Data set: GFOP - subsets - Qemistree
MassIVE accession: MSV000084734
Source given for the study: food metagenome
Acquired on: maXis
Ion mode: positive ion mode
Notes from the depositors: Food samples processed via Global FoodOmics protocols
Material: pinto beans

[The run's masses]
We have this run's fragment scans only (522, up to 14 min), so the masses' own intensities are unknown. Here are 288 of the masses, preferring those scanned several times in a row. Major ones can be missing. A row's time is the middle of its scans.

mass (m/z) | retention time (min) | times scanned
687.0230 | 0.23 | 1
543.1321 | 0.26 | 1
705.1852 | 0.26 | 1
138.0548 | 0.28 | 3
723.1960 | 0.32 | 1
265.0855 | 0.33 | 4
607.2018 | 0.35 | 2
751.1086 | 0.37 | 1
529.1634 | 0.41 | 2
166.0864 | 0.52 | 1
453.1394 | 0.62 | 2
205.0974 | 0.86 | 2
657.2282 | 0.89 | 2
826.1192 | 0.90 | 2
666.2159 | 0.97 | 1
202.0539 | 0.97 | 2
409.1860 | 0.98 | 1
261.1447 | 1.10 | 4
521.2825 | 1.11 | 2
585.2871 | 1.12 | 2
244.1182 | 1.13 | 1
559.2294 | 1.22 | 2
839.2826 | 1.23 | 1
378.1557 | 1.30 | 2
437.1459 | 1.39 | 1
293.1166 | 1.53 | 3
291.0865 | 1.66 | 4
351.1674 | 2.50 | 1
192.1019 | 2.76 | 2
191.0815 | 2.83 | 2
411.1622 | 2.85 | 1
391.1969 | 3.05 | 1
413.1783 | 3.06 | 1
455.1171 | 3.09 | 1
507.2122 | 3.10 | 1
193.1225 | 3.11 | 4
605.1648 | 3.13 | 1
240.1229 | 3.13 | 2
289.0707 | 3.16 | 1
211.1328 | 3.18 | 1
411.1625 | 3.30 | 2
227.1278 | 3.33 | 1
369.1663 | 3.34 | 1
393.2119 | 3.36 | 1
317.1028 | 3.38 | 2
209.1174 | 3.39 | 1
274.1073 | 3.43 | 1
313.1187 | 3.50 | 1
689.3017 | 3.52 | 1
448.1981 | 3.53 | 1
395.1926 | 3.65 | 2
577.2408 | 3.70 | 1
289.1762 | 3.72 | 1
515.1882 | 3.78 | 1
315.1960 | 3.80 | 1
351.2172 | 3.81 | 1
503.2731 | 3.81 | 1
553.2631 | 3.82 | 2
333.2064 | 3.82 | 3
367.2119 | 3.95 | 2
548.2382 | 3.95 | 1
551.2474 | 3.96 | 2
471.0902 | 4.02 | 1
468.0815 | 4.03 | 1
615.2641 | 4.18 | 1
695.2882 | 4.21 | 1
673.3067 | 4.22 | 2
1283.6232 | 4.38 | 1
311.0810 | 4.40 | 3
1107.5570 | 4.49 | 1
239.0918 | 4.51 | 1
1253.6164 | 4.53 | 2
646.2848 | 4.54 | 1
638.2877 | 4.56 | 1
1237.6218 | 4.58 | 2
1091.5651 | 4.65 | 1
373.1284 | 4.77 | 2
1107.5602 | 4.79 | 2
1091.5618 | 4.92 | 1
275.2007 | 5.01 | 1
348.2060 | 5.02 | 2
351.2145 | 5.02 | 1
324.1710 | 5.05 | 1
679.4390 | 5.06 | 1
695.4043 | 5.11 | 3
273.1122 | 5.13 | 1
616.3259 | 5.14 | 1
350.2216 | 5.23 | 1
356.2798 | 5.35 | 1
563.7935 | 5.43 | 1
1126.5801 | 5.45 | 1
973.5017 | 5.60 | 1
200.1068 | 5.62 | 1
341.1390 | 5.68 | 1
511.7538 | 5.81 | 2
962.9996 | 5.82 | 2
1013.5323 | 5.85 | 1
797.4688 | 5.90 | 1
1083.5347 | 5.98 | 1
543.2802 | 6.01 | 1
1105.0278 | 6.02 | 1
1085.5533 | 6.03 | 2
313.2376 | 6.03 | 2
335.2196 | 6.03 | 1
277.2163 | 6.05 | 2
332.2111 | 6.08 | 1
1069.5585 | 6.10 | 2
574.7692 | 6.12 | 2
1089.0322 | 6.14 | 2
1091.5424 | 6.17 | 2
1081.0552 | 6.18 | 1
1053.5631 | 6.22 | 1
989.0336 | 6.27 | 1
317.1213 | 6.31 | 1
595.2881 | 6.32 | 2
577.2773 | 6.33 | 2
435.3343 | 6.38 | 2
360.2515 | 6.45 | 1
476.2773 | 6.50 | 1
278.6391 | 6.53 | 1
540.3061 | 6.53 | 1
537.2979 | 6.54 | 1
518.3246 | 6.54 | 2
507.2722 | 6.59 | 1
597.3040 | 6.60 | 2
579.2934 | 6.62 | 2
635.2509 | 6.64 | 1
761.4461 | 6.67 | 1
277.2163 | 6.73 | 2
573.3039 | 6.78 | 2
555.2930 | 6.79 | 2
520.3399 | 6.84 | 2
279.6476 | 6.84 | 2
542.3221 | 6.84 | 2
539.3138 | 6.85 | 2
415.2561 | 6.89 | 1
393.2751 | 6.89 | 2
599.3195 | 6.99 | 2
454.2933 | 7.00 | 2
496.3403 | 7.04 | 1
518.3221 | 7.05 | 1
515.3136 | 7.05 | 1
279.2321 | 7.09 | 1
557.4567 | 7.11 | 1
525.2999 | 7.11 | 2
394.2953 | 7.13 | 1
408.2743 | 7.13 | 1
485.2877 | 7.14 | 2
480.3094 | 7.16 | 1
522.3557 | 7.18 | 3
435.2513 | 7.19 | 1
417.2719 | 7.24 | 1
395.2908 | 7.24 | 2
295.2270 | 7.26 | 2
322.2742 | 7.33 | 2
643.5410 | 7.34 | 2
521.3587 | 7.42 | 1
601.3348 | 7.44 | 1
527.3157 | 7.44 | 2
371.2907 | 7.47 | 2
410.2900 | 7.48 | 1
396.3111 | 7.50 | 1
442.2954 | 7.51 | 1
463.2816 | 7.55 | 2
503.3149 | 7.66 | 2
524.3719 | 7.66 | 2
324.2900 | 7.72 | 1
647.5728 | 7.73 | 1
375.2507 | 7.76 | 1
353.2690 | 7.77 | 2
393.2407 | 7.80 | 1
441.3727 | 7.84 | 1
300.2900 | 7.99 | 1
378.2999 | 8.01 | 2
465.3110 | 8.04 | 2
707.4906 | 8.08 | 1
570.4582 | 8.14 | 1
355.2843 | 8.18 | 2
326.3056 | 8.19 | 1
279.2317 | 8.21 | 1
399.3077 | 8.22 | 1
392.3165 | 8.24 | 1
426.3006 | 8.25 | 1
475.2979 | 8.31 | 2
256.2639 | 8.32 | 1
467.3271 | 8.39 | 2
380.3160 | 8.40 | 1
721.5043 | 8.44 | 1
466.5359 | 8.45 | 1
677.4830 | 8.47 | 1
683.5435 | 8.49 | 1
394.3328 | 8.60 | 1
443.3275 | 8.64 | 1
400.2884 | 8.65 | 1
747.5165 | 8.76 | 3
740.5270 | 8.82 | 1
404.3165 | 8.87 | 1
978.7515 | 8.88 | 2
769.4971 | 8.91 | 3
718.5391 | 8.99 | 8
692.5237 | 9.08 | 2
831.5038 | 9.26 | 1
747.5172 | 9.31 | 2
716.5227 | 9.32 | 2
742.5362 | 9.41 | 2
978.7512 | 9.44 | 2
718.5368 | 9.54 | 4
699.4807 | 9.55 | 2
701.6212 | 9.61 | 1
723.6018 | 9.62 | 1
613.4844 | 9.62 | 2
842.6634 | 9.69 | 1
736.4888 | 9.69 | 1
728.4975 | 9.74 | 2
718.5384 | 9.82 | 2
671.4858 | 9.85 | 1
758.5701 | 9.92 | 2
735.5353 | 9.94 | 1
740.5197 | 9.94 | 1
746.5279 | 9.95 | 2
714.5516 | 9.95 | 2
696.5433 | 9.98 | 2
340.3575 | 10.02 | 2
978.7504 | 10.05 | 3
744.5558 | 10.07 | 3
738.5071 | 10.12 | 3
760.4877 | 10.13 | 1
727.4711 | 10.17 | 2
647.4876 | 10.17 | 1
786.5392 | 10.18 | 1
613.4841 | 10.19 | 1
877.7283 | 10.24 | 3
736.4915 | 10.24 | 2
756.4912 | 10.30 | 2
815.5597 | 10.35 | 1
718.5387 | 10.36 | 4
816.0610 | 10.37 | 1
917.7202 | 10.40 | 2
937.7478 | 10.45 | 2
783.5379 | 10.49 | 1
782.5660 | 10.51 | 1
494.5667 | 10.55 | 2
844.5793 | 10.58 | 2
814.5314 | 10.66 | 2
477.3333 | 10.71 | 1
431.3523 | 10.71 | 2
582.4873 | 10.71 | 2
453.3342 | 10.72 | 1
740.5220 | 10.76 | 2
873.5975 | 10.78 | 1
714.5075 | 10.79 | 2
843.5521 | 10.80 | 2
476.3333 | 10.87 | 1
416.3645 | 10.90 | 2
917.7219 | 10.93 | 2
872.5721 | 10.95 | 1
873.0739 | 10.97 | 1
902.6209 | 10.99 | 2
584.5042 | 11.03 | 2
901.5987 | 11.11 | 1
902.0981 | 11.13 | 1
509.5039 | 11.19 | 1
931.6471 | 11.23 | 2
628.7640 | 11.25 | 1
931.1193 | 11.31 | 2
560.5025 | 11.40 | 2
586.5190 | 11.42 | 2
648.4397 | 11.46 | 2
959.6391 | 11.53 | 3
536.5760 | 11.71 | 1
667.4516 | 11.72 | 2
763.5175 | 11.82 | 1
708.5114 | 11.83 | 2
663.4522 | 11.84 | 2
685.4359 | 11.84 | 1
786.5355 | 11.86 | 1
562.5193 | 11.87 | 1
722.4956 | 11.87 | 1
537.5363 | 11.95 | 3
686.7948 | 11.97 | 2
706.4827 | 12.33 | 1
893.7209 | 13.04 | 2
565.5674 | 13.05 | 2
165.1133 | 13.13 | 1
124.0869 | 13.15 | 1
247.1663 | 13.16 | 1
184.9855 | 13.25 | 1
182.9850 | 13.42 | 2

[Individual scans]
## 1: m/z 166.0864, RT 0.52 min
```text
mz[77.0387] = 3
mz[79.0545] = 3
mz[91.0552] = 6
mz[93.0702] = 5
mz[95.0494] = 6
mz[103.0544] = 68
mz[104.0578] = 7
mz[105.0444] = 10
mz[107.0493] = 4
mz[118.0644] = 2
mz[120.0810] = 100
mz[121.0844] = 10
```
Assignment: C9H11NO2, seen as [M+H]+. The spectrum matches Phenylalanine, NC(Cc1ccccc1)C(=O)O (MSI level 2).
Fragment ions: m/z 79.0545 C6H7+ (*c1ccccc1) | m/z 91.0552 C7H7+ benzyl/tropylium | m/z 93.0702 C7H9+ (*Cc1ccccc1) | m/z 95.0494 C6H7O+ | m/z 103.0544 C8H7+ | m/z 107.0493 C7H7O+ | m/z 118.0644 C8H8N+ | m/z 120.0810 C8H10N+ phenylalanine immonium

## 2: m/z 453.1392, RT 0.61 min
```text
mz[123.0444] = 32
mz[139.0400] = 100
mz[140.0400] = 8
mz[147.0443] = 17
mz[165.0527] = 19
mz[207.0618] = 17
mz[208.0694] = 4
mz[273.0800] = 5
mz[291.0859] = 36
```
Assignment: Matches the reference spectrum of Catechin 3-O-glucose. Formula C21H24O11, ion [M+H]+, structure c1c(O)cc(O)c2c1OC(c1ccc(O)c(O)c1)C(OC1OC(CO)C(O)C(O)C1O)C2. Stereochemistry is not determined.
Fragment ions: m/z 123.0444 C7H7O2+ | m/z 139.0400 C7H7O3+ | m/z 147.0443 C9H7O2+ | m/z 291.0859 C15H15O6+

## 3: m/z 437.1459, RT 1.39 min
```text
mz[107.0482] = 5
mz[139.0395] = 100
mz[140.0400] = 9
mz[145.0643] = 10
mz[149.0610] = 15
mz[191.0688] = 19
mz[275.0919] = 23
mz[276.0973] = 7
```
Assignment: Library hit: OCC1OC(Oc2cc(O)c3c(c2)OC(c2ccc(O)cc2)C(O)C3)C(O)C(O)C1O; C21H24O10; [M+H]+. Isomers are not excluded.
Fragment ions: m/z 139.0395 C7H7O3+ | m/z 145.0643 C10H9O+ | m/z 275.0919 C15H15O5+

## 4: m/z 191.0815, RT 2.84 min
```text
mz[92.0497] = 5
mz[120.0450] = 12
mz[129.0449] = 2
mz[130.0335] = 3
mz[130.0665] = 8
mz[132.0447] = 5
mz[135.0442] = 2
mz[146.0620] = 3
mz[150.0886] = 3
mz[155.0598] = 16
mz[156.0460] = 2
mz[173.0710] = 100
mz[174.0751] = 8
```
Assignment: C10H10N2O2, seen as [M+H]+. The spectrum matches 2-[(1S)-1-hydroxyethyl]-1H-quinazolin-4-one, CC(O)c1nc(=O)c2ccccc2[nH]1 (MSI level 2).
Fragment ions: m/z 92.0497 C6H6N+ | m/z 120.0450 C7H6NO+ | m/z 129.0449 C8H5N2+ | m/z 132.0447 C8H6NO+ | m/z 155.0598 C10H7N2+ | m/z 173.0710 C10H9N2O+

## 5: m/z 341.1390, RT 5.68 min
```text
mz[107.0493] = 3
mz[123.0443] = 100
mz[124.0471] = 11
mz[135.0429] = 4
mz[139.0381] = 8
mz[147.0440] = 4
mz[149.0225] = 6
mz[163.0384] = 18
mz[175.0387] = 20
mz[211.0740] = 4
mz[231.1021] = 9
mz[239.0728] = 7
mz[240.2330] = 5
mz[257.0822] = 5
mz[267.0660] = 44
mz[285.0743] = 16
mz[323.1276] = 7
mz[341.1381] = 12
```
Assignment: [M+H]+ of C20H20O5; a weak lead is 5-Deoxykievitone, CC(C)=CCc1c(O)ccc2c1OCC(c1ccc(O)cc1O)C2=O or something close to it. Estimated probability 0.62.
Possible structures for C20H20O5 [M+H]+ (probability): 0.24 5-Deoxykievitone, CC(C)=CCc1c(O)ccc2c1OCC(c1ccc(O)cc1O)C2=O | 0.05 CC(C)=CCc1c(O)ccc2c1OC(=O)C(c1ccc(O)cc1O)C2 | 0.04 2'-hydroxyneobavaisoflavanone, CC(C)=CCc1c(O)ccc(C2COc3cc(O)ccc3C2=O)c1O | 0.03 CC(C)=CCc1cc2c(cc1O)OCC(c1ccc(O)cc1O)C2=O | 0.64 something else
Fragment ions: m/z 123.0443 C7H7O2+ | m/z 139.0381 C7H7O3+ | m/z 149.0225 C8H5O3+ | m/z 163.0384 C9H7O3+ | m/z 175.0387 C10H7O3+ | m/z 231.1021 C14H15O3+ | m/z 267.0660 C16H11O4+ | m/z 323.1276 C20H19O4+ | m/z 341.1381 C20H21O5+ precursor

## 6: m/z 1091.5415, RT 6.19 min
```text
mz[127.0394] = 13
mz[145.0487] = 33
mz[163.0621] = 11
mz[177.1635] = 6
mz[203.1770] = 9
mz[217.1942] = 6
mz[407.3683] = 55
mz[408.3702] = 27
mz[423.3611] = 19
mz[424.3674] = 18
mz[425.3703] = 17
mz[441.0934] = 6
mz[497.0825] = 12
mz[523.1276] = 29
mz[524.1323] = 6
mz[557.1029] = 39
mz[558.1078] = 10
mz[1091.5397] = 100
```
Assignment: [M+Na]+ of C54H84O21; a weak lead is Soyasaponin bg, CC1=C(O)C(=O)CC(OC2CC(C)(C)CC3C4=CCC5C6(C)CCC(OC7OC(C(=O)O)C(O)C(O)C7OC7OC(CO)C(O)C(O)C7OC7OC(C)C(O)C(O)C7O)C(C)(CO)C6CCC5(C)C4(C)CCC23C)O1 or something close to it. A better scan would help confirm this. Estimated probability 0.68.
Fragment ions: m/z 127.0394 C6H7O3+ | m/z 145.0487 C6H9O4+ | m/z 177.1635 C13H21+ | m/z 217.1942 C16H25+ | m/z 407.3683 C30H47+ | m/z 424.3674 C28H49NaO+• | m/z 1091.5397 C54H84NaO21+ precursor

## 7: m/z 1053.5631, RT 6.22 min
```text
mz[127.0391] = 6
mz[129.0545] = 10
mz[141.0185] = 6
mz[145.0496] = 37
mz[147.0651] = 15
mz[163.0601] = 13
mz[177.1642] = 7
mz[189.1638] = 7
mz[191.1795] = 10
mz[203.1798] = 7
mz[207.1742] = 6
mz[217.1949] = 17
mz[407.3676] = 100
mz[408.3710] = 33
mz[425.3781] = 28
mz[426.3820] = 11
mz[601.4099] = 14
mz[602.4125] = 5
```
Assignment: [M+H-2H2O]+ of C54H88O22; a weak lead is CC1OC(OC2C(OC3C(OC4CCC5(C)C(CCC6(C)C5CC=C5C7CC(C)(C)CC(O)C7(C)CCC56C)C4(C)C)OC(C(=O)O)C(O)C3O)OC(CO)C(O)C2OC2OC(CO)C(O)C(O)C2O)C(O)C(O)C1O or something close to it. Estimated probability 0.51.
Possible structures for C54H88O22 [M+H-2H2O]+ (probability): 0.08 CC1OC(OC2C(OC3C(OC4CCC5(C)C(CCC6(C)C5CC=C5C7CC(C)(C)CC(O)C7(C)CCC56C)C4(C)C)OC(C(=O)O)C(O)C3O)OC(CO)C(O)C2OC2OC(CO)C(O)C(O)C2O)C(O)C(O)C1O | 0.05 CC1OC(OC2C(OC3C(OC4CCC5(C)C(CCC6(C)C5CC=C5C7CC(C)(C)CC(OC8OC(CO)C(O)C(O)C8O)C7(C)CCC56C)C4(C)C)OC(C(=O)O)C(O)C3O)OC(CO)C(O)C2O)C(O)C(O)C1O | 0.87 something else
Fragment ions: m/z 127.0391 C6H7O3+ | m/z 129.0545 C6H9O3+ | m/z 141.0185 C6H5O4+ | m/z 145.0496 C6H9O4+ | m/z 147.0651 C6H11O4+ | m/z 163.0601 C6H11O5+ | m/z 177.1642 C13H21+ | m/z 189.1638 C14H21+ | m/z 191.1795 C14H23+ | m/z 203.1798 C15H23+ | m/z 207.1742 C14H23O+ | m/z 217.1949 C16H25+ | m/z 407.3676 C30H47+ | m/z 425.3781 C30H49O+ | m/z 601.4099 C36H57O7+

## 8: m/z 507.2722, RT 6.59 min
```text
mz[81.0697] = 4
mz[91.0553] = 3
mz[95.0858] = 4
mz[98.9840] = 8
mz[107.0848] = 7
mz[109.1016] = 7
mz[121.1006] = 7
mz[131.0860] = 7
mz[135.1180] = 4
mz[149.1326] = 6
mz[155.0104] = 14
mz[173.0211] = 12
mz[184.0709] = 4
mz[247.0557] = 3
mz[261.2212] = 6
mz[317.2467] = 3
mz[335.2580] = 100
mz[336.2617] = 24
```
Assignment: Likely the lipid LPG 18:3 (C24H43O9P, [M+H]+). Estimated probability 0.75.
Fragment ions: m/z 98.9840 H4O4P+ | m/z 107.0848 C8H11+ | m/z 109.1016 C8H13+ | m/z 121.1006 C9H13+ | m/z 131.0860 C10H11+ | m/z 149.1326 C11H17+ | m/z 155.0104 C3H8O5P+ | m/z 173.0211 C3H10O6P+ | m/z 261.2212 C18H29O+ | m/z 335.2580 C21H35O3+

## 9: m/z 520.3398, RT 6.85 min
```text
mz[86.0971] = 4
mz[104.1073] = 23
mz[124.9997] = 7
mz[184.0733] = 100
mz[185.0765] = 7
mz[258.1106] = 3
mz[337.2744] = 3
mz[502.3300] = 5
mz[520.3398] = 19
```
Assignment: LPC 18:2, C26H50NO7P, [M+H]+; lysophosphatidylcholine by its class-specific fragments.
Fragment ions: m/z 104.1073 C5H14NO+ | m/z 124.9997 C2H6O4P+ | m/z 184.0733 C5H15NO4P+ | m/z 502.3300 C26H49NO6P+ | m/z 520.3398 C26H51NO7P+ precursor

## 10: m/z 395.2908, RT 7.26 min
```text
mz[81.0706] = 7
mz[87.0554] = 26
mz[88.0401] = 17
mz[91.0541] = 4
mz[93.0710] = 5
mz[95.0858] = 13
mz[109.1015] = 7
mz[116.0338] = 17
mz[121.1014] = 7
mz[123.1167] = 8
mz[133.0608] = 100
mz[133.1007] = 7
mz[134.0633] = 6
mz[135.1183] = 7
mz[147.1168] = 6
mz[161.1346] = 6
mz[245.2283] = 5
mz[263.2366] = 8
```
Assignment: Lipid FA 18:2 amide of asparagine (C22H38N2O4, [M+H]+), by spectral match.
Fragment ions: m/z 81.0706 C6H9+ | m/z 87.0554 C3H7N2O+ | m/z 88.0401 C3H6NO2+ | m/z 91.0541 C7H7+ | m/z 95.0858 C7H11+ | m/z 109.1015 C8H13+ | m/z 116.0338 C4H6NO3+ | m/z 121.1014 C9H13+ | m/z 123.1167 C9H15+ | m/z 133.0608 C4H9N2O3+ | m/z 133.1007 C10H13+ | m/z 147.1168 C11H15+ | m/z 263.2366 C18H31O+

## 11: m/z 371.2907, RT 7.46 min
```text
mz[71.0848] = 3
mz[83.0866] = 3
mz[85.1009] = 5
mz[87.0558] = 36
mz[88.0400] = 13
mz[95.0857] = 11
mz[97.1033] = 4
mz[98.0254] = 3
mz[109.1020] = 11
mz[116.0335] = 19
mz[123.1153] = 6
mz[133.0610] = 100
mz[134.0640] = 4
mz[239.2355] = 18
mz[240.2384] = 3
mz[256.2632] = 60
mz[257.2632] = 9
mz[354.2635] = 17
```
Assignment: [M+H]+ of C20H38N2O4; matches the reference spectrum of CCCCCCCCCCCCCCCC(=O)NC(CC(N)=O)C(=O)O. Chain, branch and double-bond positions are not determined.
Fragment ions: m/z 85.1009 C6H13+ | m/z 87.0558 C3H7N2O+ | m/z 88.0400 C3H6NO2+ | m/z 95.0857 C7H11+ | m/z 109.1020 C8H13+ | m/z 116.0335 C4H6NO3+ | m/z 133.0610 C4H9N2O3+ | m/z 256.2632 C16H34NO+ | m/z 354.2635 C20H36NO4+

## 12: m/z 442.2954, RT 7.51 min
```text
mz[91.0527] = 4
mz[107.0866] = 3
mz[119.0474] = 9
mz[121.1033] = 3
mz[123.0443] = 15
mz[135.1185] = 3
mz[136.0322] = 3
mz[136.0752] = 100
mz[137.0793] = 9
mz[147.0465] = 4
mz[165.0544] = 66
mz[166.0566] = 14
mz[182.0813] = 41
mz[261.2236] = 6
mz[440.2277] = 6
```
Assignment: A weak lead: FA 18:3 amide of tyrosine, C27H39NO4, [M+H]+. Estimated probability 0.69.
Fragment ions: m/z 123.0443 C7H7O2+ | m/z 136.0752 C8H10NO+ | m/z 165.0544 C9H9O3+ | m/z 182.0813 C9H12NO3+

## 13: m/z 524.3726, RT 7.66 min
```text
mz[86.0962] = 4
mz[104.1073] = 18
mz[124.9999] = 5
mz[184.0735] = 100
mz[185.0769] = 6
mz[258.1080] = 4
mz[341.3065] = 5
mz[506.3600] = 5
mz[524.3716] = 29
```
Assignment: Level 3: LPC 18:0 | C26H54NO7P | [M+H]+.
Fragment ions: m/z 104.1073 C5H14NO+ | m/z 124.9999 C2H6O4P+ | m/z 184.0735 C5H15NO4P+ | m/z 341.3065 C21H41O3+ | m/z 506.3600 C26H53NO6P+ | m/z 524.3716 C26H55NO7P+ precursor

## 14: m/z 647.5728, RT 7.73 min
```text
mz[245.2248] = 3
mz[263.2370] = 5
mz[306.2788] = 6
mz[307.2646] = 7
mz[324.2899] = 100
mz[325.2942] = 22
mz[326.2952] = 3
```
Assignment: Likely the lipid NAE 18:2 (C20H37NO2, [2M+H]+). This ion alone may not settle the call. Estimated probability 0.74.
Fragment ions: m/z 263.2370 C18H31O+ | m/z 306.2788 C20H36NO+ | m/z 324.2899 C20H38NO2+

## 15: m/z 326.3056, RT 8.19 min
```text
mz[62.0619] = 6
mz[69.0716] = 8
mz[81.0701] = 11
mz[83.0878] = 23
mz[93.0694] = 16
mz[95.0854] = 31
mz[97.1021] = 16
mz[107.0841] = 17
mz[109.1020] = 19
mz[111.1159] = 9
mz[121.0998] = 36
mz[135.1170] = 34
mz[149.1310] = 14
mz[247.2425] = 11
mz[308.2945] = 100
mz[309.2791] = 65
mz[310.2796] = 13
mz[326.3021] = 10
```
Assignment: A weak lead: NAE 18:1, C20H39NO2, [M+H]+. Estimated probability 0.52.
Fragment ions: m/z 81.0701 C6H9+ | m/z 93.0694 C7H9+ | m/z 95.0854 C7H11+ | m/z 97.1021 C7H13+ | m/z 109.1020 C8H13+ | m/z 111.1159 C8H15+ | m/z 135.1170 C10H15+ | m/z 247.2425 C18H31+ | m/z 308.2945 C20H38NO+ | m/z 309.2791 C20H37O2+ | m/z 326.3021 C20H40NO2+ precursor

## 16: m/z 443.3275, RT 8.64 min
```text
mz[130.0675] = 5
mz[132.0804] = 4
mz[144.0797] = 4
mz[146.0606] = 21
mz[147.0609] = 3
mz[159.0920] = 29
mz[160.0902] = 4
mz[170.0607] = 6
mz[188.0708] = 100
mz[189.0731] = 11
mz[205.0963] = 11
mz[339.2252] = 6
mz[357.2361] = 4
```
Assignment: C16:0 N-Acyl Tryptophan, C27H42N2O3, [M+H]+, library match (level 2). SMILES CCCCCCCCCCCCCCCC(=O)NC(Cc1c[nH]c2ccccc12)C(=O)O Branching and double-bond position are not determined by this spectrum.
Fragment ions: m/z 132.0804 C9H10N+ | m/z 146.0606 C9H8NO+ | m/z 159.0920 C10H11N2+ | m/z 170.0607 C11H8NO+ | m/z 188.0708 C11H10NO2+

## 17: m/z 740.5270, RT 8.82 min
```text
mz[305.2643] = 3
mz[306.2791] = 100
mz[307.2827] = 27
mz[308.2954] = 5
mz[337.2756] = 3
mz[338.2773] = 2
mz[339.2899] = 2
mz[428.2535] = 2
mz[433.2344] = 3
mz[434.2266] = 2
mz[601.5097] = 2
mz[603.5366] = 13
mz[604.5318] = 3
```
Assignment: [M+H]+ of C41H74NO8P; a weak lead is LNAPE 18:2/N-18:2, CCCCCC=CCC=CCCCCCCCC(=O)NCCOP(=O)(O)OCC(O)COC(=O)CCCCCCCC=CCC=CCCCCC or something close to it. Estimated probability 0.55. Likely class: Glycerophospholipids.
Fragment ions: m/z 306.2791 C20H36NO+ | m/z 308.2954 C20H38NO+ | m/z 603.5366 C39H71O4+

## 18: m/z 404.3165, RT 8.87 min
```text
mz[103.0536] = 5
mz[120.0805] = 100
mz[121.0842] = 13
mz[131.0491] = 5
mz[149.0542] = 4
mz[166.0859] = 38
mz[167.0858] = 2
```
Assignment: Neutral formula C25H41NO3 ([M+H]+); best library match Phe-C16:0, SMILES c1(CC(NC(=O)CCCCCCCCCCCCCCC)C(=O)O)ccccc1. Alternative with the same formula: FA 16:0 amide of phenylalanine.
Fragment ions: m/z 103.0536 C8H7+ | m/z 120.0805 C8H10N+ | m/z 131.0491 C9H7O+ | m/z 166.0859 C9H12NO2+ | m/z 167.0858 C13H11+

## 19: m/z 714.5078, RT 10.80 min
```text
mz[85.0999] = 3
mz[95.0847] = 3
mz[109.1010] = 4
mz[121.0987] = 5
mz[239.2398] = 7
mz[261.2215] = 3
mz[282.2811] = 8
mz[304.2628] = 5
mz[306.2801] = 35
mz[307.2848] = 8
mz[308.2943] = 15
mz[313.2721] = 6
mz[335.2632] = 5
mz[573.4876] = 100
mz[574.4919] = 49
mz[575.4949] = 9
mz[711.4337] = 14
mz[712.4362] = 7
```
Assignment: Lipid: PE 34:3 (C39H72NO8P, [M+H]+).
Fragment ions: m/z 304.2628 C20H34NO+ | m/z 306.2801 C20H36NO+ | m/z 308.2943 C20H38NO+ | m/z 573.4876 C37H65O4+

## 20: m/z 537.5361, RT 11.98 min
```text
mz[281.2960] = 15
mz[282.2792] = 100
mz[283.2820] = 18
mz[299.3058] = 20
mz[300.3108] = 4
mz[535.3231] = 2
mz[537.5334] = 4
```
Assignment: [M+H]+ of C34H68N2O2; a weak lead is N-[2-(hexadecanoylamino)ethyl]hexadecanamide, CCCCCCCCCCCCCCCC(=O)NCCNC(=O)CCCCCCCCCCCCCCC or something close to it. Estimated probability 0.68.
Fragment ions: m/z 281.2960 C18H37N2+ | m/z 282.2792 C18H36NO+ | m/z 299.3058 C18H39N2O+ | m/z 537.5334 C34H69N2O2+ precursor

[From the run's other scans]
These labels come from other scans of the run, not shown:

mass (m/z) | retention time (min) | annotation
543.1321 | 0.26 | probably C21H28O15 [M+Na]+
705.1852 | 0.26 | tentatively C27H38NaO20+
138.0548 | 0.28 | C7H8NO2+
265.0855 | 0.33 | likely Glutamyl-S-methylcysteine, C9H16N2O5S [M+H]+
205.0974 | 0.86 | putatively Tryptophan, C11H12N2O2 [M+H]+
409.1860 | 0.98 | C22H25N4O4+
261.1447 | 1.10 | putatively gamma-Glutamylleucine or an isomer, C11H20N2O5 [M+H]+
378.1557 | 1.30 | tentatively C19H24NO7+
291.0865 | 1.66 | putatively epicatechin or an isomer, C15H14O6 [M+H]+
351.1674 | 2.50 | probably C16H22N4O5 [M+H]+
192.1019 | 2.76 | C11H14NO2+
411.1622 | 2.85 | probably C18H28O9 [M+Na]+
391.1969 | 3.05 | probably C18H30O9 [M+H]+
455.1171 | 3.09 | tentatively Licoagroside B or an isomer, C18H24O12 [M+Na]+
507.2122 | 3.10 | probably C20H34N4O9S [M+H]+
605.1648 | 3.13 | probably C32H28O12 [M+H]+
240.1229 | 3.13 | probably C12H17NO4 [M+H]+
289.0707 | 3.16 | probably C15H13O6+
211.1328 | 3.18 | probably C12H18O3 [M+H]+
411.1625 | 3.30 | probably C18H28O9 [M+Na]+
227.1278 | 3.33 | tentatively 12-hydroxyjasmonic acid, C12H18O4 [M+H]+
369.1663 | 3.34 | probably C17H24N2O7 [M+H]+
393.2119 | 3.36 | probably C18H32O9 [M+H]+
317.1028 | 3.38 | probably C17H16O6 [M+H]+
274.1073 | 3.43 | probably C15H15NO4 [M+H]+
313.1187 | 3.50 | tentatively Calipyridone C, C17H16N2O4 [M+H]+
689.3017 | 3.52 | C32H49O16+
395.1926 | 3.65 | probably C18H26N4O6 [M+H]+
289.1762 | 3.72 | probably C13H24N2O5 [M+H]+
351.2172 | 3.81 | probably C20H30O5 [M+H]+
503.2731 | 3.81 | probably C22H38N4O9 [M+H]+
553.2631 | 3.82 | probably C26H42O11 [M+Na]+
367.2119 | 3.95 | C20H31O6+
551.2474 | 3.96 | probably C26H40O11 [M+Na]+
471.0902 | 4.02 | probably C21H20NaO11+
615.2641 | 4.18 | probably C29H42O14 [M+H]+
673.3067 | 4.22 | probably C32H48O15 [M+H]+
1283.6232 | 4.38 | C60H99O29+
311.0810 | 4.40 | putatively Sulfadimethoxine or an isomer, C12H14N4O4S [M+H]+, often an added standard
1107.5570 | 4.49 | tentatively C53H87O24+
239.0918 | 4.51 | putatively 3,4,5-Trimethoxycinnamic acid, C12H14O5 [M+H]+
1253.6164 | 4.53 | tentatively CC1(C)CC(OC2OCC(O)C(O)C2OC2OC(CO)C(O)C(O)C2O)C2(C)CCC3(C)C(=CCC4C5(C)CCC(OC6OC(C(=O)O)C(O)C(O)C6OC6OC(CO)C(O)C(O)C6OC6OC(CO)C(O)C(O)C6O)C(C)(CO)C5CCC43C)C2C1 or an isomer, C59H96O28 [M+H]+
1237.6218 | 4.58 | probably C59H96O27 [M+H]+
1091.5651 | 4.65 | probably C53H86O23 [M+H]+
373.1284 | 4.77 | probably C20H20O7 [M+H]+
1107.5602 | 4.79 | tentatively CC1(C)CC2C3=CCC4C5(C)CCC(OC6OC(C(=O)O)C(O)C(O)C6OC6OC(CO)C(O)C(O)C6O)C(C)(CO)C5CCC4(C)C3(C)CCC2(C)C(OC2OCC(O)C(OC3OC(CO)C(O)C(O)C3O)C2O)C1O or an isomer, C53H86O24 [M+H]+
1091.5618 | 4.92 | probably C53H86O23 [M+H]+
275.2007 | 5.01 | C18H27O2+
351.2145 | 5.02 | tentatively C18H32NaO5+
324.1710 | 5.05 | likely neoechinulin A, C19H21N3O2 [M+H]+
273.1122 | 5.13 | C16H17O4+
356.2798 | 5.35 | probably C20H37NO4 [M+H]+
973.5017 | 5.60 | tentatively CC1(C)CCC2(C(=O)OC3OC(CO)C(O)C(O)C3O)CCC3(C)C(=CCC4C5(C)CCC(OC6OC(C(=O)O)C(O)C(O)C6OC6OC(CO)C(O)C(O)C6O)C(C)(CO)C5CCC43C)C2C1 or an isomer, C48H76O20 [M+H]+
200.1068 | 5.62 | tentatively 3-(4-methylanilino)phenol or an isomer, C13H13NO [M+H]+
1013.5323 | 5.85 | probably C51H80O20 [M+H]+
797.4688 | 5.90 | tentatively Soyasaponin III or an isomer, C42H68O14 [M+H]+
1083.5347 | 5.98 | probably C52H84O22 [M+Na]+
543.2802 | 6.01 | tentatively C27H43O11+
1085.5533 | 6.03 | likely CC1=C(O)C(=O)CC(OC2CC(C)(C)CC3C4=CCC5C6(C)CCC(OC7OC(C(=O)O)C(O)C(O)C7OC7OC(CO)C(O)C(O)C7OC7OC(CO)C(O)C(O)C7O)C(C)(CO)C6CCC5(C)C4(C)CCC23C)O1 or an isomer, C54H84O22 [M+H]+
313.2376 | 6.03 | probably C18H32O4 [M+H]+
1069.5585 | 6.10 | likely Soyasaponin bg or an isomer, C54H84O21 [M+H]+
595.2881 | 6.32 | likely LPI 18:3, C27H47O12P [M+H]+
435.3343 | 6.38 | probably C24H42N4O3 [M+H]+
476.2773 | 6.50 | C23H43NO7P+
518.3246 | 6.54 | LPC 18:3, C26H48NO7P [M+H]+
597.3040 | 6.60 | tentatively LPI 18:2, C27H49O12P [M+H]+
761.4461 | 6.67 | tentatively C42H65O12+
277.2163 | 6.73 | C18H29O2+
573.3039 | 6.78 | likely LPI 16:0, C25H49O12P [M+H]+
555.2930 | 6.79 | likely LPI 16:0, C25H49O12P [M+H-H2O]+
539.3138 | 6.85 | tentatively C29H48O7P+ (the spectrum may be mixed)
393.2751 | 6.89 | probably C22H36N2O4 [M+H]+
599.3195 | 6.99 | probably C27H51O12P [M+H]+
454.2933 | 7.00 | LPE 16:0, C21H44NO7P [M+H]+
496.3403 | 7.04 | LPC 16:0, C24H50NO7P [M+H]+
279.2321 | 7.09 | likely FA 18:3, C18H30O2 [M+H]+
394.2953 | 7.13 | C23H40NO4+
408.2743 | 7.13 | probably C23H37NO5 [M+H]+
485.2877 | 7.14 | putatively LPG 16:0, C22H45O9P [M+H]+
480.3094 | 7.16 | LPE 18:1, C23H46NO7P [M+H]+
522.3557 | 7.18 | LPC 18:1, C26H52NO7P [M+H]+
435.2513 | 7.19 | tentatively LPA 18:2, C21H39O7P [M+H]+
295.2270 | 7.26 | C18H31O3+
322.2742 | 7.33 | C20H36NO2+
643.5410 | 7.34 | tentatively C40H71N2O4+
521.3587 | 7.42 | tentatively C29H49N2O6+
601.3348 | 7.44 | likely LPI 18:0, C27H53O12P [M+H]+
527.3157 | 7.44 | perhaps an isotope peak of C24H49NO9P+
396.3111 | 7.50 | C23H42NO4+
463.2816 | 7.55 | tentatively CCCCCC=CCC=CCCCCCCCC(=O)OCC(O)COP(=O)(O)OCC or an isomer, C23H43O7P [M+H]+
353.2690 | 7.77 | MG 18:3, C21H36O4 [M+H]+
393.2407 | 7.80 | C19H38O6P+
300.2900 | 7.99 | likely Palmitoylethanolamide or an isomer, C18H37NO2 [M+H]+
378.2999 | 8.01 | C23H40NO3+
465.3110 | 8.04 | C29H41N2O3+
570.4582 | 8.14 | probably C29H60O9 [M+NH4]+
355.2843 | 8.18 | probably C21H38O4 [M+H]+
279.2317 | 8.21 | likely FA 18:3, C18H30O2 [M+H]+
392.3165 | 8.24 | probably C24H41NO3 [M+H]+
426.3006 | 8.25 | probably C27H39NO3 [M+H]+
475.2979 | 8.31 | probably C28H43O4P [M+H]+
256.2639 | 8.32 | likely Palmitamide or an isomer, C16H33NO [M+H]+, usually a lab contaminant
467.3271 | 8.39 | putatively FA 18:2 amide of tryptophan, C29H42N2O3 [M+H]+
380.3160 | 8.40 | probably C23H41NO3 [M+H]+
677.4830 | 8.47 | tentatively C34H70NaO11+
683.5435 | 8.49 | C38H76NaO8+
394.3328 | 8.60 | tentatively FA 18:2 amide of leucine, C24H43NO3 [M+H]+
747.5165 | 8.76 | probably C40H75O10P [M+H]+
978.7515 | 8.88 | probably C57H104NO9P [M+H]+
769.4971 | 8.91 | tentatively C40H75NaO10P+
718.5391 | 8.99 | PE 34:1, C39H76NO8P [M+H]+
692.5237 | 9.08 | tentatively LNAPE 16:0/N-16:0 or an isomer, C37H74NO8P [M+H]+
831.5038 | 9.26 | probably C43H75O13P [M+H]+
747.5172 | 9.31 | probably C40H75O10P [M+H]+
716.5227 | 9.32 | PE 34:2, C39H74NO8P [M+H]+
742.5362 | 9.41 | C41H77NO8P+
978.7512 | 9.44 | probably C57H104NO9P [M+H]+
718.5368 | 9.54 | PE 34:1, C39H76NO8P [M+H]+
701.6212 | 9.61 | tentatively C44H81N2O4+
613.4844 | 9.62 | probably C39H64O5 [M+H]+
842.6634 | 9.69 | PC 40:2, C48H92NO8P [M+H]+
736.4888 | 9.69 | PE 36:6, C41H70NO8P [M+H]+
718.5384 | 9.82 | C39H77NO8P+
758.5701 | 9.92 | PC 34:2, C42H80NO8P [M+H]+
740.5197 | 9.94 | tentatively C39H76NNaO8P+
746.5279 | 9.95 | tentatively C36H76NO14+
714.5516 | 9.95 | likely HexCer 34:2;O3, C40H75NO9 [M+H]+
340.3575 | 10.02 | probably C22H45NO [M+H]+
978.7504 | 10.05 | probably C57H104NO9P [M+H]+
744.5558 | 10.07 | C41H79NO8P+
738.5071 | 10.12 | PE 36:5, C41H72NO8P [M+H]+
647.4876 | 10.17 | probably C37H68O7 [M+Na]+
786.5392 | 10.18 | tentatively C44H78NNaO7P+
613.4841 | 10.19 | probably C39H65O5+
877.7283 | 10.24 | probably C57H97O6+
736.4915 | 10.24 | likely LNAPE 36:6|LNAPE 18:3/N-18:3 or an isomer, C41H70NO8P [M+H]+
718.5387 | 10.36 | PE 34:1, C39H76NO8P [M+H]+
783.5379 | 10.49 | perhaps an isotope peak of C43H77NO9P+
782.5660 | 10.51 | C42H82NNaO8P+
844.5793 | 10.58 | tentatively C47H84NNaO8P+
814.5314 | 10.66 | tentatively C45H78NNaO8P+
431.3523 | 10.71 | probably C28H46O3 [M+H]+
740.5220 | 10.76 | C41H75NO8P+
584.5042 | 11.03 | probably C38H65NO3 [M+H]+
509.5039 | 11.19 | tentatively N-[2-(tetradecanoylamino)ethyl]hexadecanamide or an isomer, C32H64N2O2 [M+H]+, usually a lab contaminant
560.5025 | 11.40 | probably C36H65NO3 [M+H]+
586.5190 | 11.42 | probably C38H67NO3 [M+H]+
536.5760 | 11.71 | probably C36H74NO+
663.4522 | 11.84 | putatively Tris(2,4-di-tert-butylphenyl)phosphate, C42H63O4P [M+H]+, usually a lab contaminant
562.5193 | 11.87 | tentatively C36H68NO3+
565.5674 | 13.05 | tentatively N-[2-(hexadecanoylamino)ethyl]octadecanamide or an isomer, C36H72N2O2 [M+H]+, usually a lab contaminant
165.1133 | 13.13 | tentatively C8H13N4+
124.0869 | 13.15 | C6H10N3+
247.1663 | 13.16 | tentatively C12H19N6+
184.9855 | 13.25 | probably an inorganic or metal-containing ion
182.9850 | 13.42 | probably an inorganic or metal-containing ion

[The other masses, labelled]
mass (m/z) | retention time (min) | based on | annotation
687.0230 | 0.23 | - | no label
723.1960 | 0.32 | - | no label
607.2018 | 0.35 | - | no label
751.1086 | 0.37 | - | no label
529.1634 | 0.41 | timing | probably [2M+H]+ of the molecule that gives 265.0855 (likely Glutamyl-S-methylcysteine)
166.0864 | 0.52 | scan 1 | putatively Phenylalanine, C9H11NO2 [M+H]+
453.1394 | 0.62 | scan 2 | putatively Catechin 3-O-glucose or an isomer, C21H24O11 [M+H]+
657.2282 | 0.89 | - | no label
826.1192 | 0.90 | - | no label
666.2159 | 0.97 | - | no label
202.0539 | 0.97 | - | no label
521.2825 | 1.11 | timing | probably [2M+H]+ of the molecule that gives 261.1447 (putatively gamma-Glutamylleucine or an isomer)
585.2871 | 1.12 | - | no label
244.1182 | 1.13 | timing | probably [M+H-NH3]+ of the molecule that gives 261.1447 (putatively gamma-Glutamylleucine or an isomer)
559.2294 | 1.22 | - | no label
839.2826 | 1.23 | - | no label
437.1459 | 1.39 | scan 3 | putatively OCC1OC(Oc2cc(O)c3c(c2)OC(c2ccc(O)cc2)C(O)C3)C(O)C(O)C1O or an isomer, C21H24O10 [M+H]+
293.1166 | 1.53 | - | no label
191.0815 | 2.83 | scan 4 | putatively 2-[(1S)-1-hydroxyethyl]-1H-quinazolin-4-one, C10H10N2O2 [M+H]+
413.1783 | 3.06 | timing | probably [M+Na]+ of the molecule that gives 391.1969 (C18H30O9)
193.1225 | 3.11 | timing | probably [M+H-H2O]+ of the molecule that gives 211.1328 (C12H18O3)
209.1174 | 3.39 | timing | probably [M+H-H2O]+ of the molecule that gives 227.1278 (tentatively 12-hydroxyjasmonic acid)
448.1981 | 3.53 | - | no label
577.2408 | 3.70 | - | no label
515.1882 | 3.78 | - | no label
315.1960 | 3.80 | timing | probably [M+H-2H2O]+ of the molecule that gives 351.2172 (C20H30O5)
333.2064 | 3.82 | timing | probably [M+H-H2O]+ of the molecule that gives 351.2172 (C20H30O5)
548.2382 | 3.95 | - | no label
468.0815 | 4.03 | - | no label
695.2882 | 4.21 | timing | probably [M+Na]+ of the molecule that gives 673.3067 (C32H48O15)
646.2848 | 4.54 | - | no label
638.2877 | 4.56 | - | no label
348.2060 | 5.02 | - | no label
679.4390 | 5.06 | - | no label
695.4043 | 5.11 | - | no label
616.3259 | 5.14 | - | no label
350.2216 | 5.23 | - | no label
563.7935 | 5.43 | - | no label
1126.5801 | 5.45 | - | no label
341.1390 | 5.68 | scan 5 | tentatively 5-Deoxykievitone or an isomer, C20H20O5 [M+H]+
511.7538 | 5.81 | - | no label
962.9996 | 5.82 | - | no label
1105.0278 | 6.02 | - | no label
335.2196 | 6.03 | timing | probably [M+Na]+ of the molecule that gives 313.2376 (C18H32O4)
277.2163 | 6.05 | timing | probably [M+H-2H2O]+ of the molecule that gives 313.2376 (C18H32O4)
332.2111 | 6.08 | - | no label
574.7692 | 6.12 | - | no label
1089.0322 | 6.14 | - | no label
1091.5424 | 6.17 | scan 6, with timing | probably [M+Na]+ of the molecule that gives 1069.5585 (likely Soyasaponin bg or an isomer)
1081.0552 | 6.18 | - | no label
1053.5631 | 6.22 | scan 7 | tentatively CC1OC(OC2C(OC3C(OC4CCC5(C)C(CCC6(C)C5CC=C5C7CC(C)(C)CC(O)C7(C)CCC56C)C4(C)C)OC(C(=O)O)C(O)C3O)OC(CO)C(O)C2OC2OC(CO)C(O)C(O)C2O)C(O)C(O)C1O or an isomer, C54H88O22 [M+H-2H2O]+
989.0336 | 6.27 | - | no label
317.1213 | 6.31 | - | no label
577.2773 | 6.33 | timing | probably [M+H-H2O]+ of the molecule that gives 595.2881 (likely LPI 18:3)
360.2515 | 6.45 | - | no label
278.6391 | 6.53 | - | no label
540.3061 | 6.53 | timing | probably [M+Na]+ of the molecule that gives 518.3246 (LPC 18:3)
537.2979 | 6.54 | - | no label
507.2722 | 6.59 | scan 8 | likely LPG 18:3, C24H43O9P [M+H]+
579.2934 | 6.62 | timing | probably [M+H-H2O]+ of the molecule that gives 597.3040 (tentatively LPI 18:2)
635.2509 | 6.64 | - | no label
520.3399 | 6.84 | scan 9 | LPC 18:2, C26H50NO7P [M+H]+
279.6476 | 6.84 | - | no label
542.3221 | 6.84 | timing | probably [M+Na]+ of the molecule that gives 520.3399 (LPC 18:2)
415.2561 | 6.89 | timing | probably [M+Na]+ of the molecule that gives 393.2751 (C22H36N2O4)
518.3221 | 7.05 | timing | probably [M+Na]+ of the molecule that gives 496.3403 (LPC 16:0)
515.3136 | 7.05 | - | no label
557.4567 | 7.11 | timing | probably [2M+H]+ of the molecule that gives 279.2321 (likely FA 18:3)
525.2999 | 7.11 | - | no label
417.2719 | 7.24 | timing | probably [M+Na]+ of the molecule that gives 395.2908 (putatively FA 18:2 amide of asparagine)
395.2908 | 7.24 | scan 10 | putatively FA 18:2 amide of asparagine, C22H38N2O4 [M+H]+
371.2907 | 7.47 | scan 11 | putatively CCCCCCCCCCCCCCCC(=O)NC(CC(N)=O)C(=O)O or an isomer, C20H38N2O4 [M+H]+
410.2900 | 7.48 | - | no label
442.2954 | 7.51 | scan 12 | tentatively FA 18:3 amide of tyrosine, C27H39NO4 [M+H]+
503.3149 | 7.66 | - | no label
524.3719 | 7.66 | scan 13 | LPC 18:0, C26H54NO7P [M+H]+
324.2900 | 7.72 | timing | probably [M+H]+ of the molecule that gives 647.5728 (likely NAE 18:2)
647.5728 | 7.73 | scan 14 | likely NAE 18:2, C20H37NO2 [2M+H]+
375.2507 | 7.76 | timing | probably [M+Na]+ of the molecule that gives 353.2690 (MG 18:3)
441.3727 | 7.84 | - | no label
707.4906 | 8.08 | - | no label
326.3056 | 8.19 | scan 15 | tentatively NAE 18:1, C20H39NO2 [M+H]+
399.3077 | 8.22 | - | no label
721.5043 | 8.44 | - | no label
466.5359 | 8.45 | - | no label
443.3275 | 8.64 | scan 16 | putatively C16:0 N-Acyl Tryptophan or an isomer, C27H42N2O3 [M+H]+
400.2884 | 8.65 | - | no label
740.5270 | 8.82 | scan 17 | tentatively LNAPE 18:2/N-18:2 or an isomer, C41H74NO8P [M+H]+
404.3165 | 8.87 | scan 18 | putatively Phe-C16:0 or an isomer, C25H41NO3 [M+H]+
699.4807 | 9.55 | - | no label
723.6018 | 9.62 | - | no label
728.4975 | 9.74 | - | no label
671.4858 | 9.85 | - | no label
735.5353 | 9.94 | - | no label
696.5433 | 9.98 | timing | probably [M+H-H2O]+ of the molecule that gives 714.5516 (likely HexCer 34:2;O3)
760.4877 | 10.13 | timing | probably [M+Na]+ of the molecule that gives 738.5071 (PE 36:5)
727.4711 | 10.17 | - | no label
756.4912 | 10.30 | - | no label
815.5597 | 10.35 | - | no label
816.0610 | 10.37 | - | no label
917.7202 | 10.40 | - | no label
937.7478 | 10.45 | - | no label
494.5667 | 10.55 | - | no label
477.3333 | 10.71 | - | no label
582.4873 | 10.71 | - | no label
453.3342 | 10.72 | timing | probably [M+Na]+ of the molecule that gives 431.3523 (C28H46O3)
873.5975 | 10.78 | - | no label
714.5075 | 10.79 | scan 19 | PE 34:3, C39H72NO8P [M+H]+
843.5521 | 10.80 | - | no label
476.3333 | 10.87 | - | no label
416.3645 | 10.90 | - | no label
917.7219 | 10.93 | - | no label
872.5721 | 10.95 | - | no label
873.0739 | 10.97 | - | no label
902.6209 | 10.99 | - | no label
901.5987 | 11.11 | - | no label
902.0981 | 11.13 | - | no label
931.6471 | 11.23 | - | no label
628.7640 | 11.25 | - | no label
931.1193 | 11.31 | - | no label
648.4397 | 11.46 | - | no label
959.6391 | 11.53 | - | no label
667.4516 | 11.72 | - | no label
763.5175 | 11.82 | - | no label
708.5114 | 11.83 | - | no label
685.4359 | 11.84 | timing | probably [M+Na]+ of the molecule that gives 663.4522 (putatively Tris(2,4-di-tert-butylphenyl)phosphate), usually a lab contaminant
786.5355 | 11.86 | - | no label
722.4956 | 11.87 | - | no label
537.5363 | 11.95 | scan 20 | tentatively N-[2-(hexadecanoylamino)ethyl]hexadecanamide or an isomer, C34H68N2O2 [M+H]+, usually a lab contaminant
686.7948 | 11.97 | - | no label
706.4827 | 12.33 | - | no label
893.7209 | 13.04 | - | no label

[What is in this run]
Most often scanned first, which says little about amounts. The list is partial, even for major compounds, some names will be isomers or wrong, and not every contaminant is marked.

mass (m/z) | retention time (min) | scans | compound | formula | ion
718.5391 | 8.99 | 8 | PE 34:1 | C39H76NO8P | [M+H]+
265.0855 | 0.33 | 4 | likely Glutamyl-S-methylcysteine | C9H16N2O5S | [M+H]+
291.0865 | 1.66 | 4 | putatively epicatechin or an isomer | C15H14O6 | [M+H]+
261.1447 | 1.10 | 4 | putatively gamma-Glutamylleucine or an isomer | C11H20N2O5 | [M+H]+
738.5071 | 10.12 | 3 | PE 36:5 | C41H72NO8P | [M+H]+
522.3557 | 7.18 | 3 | LPC 18:1 | C26H52NO7P | [M+H]+
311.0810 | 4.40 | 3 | putatively Sulfadimethoxine or an isomer, often an added standard | C12H14N4O4S | [M+H]+
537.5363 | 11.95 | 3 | tentatively N-[2-(hexadecanoylamino)ethyl]hexadecanamide or an isomer, usually a lab contaminant | C34H68N2O2 | [M+H]+
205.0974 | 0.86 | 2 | putatively Tryptophan | C11H12N2O2 | [M+H]+
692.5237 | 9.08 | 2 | tentatively LNAPE 16:0/N-16:0 or an isomer | C37H74NO8P | [M+H]+
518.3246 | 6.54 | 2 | LPC 18:3 | C26H48NO7P | [M+H]+
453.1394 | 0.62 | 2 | putatively Catechin 3-O-glucose or an isomer | C21H24O11 | [M+H]+
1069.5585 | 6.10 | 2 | likely Soyasaponin bg or an isomer | C54H84O21 | [M+H]+
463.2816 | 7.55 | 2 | tentatively CCCCCC=CCC=CCCCCCCCC(=O)OCC(O)COP(=O)(O)OCC or an isomer | C23H43O7P | [M+H]+
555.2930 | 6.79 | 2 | likely LPI 16:0 | C25H49O12P | [M+H-H2O]+
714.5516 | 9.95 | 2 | likely HexCer 34:2;O3 | C40H75NO9 | [M+H]+
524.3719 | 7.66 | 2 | LPC 18:0 | C26H54NO7P | [M+H]+
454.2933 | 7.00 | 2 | LPE 16:0 | C21H44NO7P | [M+H]+
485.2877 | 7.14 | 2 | putatively LPG 16:0 | C22H45O9P | [M+H]+
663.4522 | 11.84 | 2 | putatively Tris(2,4-di-tert-butylphenyl)phosphate, usually a lab contaminant | C42H63O4P | [M+H]+
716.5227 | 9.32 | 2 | PE 34:2 | C39H74NO8P | [M+H]+
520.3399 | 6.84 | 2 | LPC 18:2 | C26H50NO7P | [M+H]+
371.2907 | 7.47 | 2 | putatively CCCCCCCCCCCCCCCC(=O)NC(CC(N)=O)C(=O)O or an isomer | C20H38N2O4 | [M+H]+
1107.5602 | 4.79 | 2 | tentatively CC1(C)CC2C3=CCC4C5(C)CCC(OC6OC(C(=O)O)C(O)C(O)C6OC6OC(CO)C(O)C(O)C6O)C(C)(CO)C5CCC4(C)C3(C)CCC2(C)C(OC2OCC(O)C(OC3OC(CO)C(O)C(O)C3O)C2O)C1O or an isomer | C53H86O24 | [M+H]+
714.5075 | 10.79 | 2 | PE 34:3 | C39H72NO8P | [M+H]+
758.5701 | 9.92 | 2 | PC 34:2 | C42H80NO8P | [M+H]+
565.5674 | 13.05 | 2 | tentatively N-[2-(hexadecanoylamino)ethyl]octadecanamide or an isomer, usually a lab contaminant | C36H72N2O2 | [M+H]+
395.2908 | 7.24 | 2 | putatively FA 18:2 amide of asparagine | C22H38N2O4 | [M+H]+
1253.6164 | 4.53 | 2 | tentatively CC1(C)CC(OC2OCC(O)C(O)C2OC2OC(CO)C(O)C(O)C2O)C2(C)CCC3(C)C(=CCC4C5(C)CCC(OC6OC(C(=O)O)C(O)C(O)C6OC6OC(CO)C(O)C(O)C6OC6OC(CO)C(O)C(O)C6O)C(C)(CO)C5CCC43C)C2C1 or an isomer | C59H96O28 | [M+H]+
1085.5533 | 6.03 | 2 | likely CC1=C(O)C(=O)CC(OC2CC(C)(C)CC3C4=CCC5C6(C)CCC(OC7OC(C(=O)O)C(O)C(O)C7OC7OC(CO)C(O)C(O)C7OC7OC(CO)C(O)C(O)C7O)C(C)(CO)C6CCC5(C)C4(C)CCC23C)O1 or an isomer | C54H84O22 | [M+H]+
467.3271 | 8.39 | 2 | putatively FA 18:2 amide of tryptophan | C29H42N2O3 | [M+H]+
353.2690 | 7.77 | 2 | MG 18:3 | C21H36O4 | [M+H]+
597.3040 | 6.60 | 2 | tentatively LPI 18:2 | C27H49O12P | [M+H]+
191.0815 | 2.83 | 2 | putatively 2-[(1S)-1-hydroxyethyl]-1H-quinazolin-4-one | C10H10N2O2 | [M+H]+
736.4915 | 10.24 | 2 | likely LNAPE 36:6|LNAPE 18:3/N-18:3 or an isomer | C41H70NO8P | [M+H]+
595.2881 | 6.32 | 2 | likely LPI 18:3 | C27H47O12P | [M+H]+
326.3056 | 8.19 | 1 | tentatively NAE 18:1 | C20H39NO2 | [M+H]+
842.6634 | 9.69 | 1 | PC 40:2 | C48H92NO8P | [M+H]+
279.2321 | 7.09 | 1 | likely FA 18:3 | C18H30O2 | [M+H]+
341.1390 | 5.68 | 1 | tentatively 5-Deoxykievitone or an isomer | C20H20O5 | [M+H]+
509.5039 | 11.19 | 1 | tentatively N-[2-(tetradecanoylamino)ethyl]hexadecanamide or an isomer, usually a lab contaminant | C32H64N2O2 | [M+H]+
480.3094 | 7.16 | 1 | LPE 18:1 | C23H46NO7P | [M+H]+
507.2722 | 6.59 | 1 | likely LPG 18:3 | C24H43O9P | [M+H]+
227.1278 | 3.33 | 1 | tentatively 12-hydroxyjasmonic acid | C12H18O4 | [M+H]+
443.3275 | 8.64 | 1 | putatively C16:0 N-Acyl Tryptophan or an isomer | C27H42N2O3 | [M+H]+
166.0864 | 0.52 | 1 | putatively Phenylalanine | C9H11NO2 | [M+H]+
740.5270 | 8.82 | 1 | tentatively LNAPE 18:2/N-18:2 or an isomer | C41H74NO8P | [M+H]+
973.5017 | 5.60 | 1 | tentatively CC1(C)CCC2(C(=O)OC3OC(CO)C(O)C(O)C3O)CCC3(C)C(=CCC4C5(C)CCC(OC6OC(C(=O)O)C(O)C(O)C6OC6OC(CO)C(O)C(O)C6O)C(C)(CO)C5CCC43C)C2C1 or an isomer | C48H76O20 | [M+H]+
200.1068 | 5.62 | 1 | tentatively 3-(4-methylanilino)phenol or an isomer | C13H13NO | [M+H]+
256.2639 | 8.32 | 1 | likely Palmitamide or an isomer, usually a lab contaminant | C16H33NO | [M+H]+
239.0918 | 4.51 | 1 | putatively 3,4,5-Trimethoxycinnamic acid | C12H14O5 | [M+H]+
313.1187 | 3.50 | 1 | tentatively Calipyridone C | C17H16N2O4 | [M+H]+
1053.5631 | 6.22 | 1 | tentatively CC1OC(OC2C(OC3C(OC4CCC5(C)C(CCC6(C)C5CC=C5C7CC(C)(C)CC(O)C7(C)CCC56C)C4(C)C)OC(C(=O)O)C(O)C3O)OC(CO)C(O)C2OC2OC(CO)C(O)C(O)C2O)C(O)C(O)C1O or an isomer | C54H88O22 | [M+H-2H2O]+
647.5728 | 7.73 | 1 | likely NAE 18:2 | C20H37NO2 | [2M+H]+
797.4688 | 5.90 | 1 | tentatively Soyasaponin III or an isomer | C42H68O14 | [M+H]+
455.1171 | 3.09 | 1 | tentatively Licoagroside B or an isomer | C18H24O12 | [M+Na]+
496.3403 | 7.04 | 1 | LPC 16:0 | C24H50NO7P | [M+H]+
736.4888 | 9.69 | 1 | PE 36:6 | C41H70NO8P | [M+H]+
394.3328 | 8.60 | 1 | tentatively FA 18:2 amide of leucine | C24H43NO3 | [M+H]+
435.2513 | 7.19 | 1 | tentatively LPA 18:2 | C21H39O7P | [M+H]+
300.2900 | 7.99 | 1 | likely Palmitoylethanolamide or an isomer | C18H37NO2 | [M+H]+
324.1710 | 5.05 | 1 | likely neoechinulin A | C19H21N3O2 | [M+H]+
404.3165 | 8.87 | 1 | putatively Phe-C16:0 or an isomer | C25H41NO3 | [M+H]+
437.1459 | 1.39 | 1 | putatively OCC1OC(Oc2cc(O)c3c(c2)OC(c2ccc(O)cc2)C(O)C3)C(O)C(O)C1O or an isomer | C21H24O10 | [M+H]+
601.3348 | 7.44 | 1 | likely LPI 18:0 | C27H53O12P | [M+H]+
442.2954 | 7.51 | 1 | tentatively FA 18:3 amide of tyrosine | C27H39NO4 | [M+H]+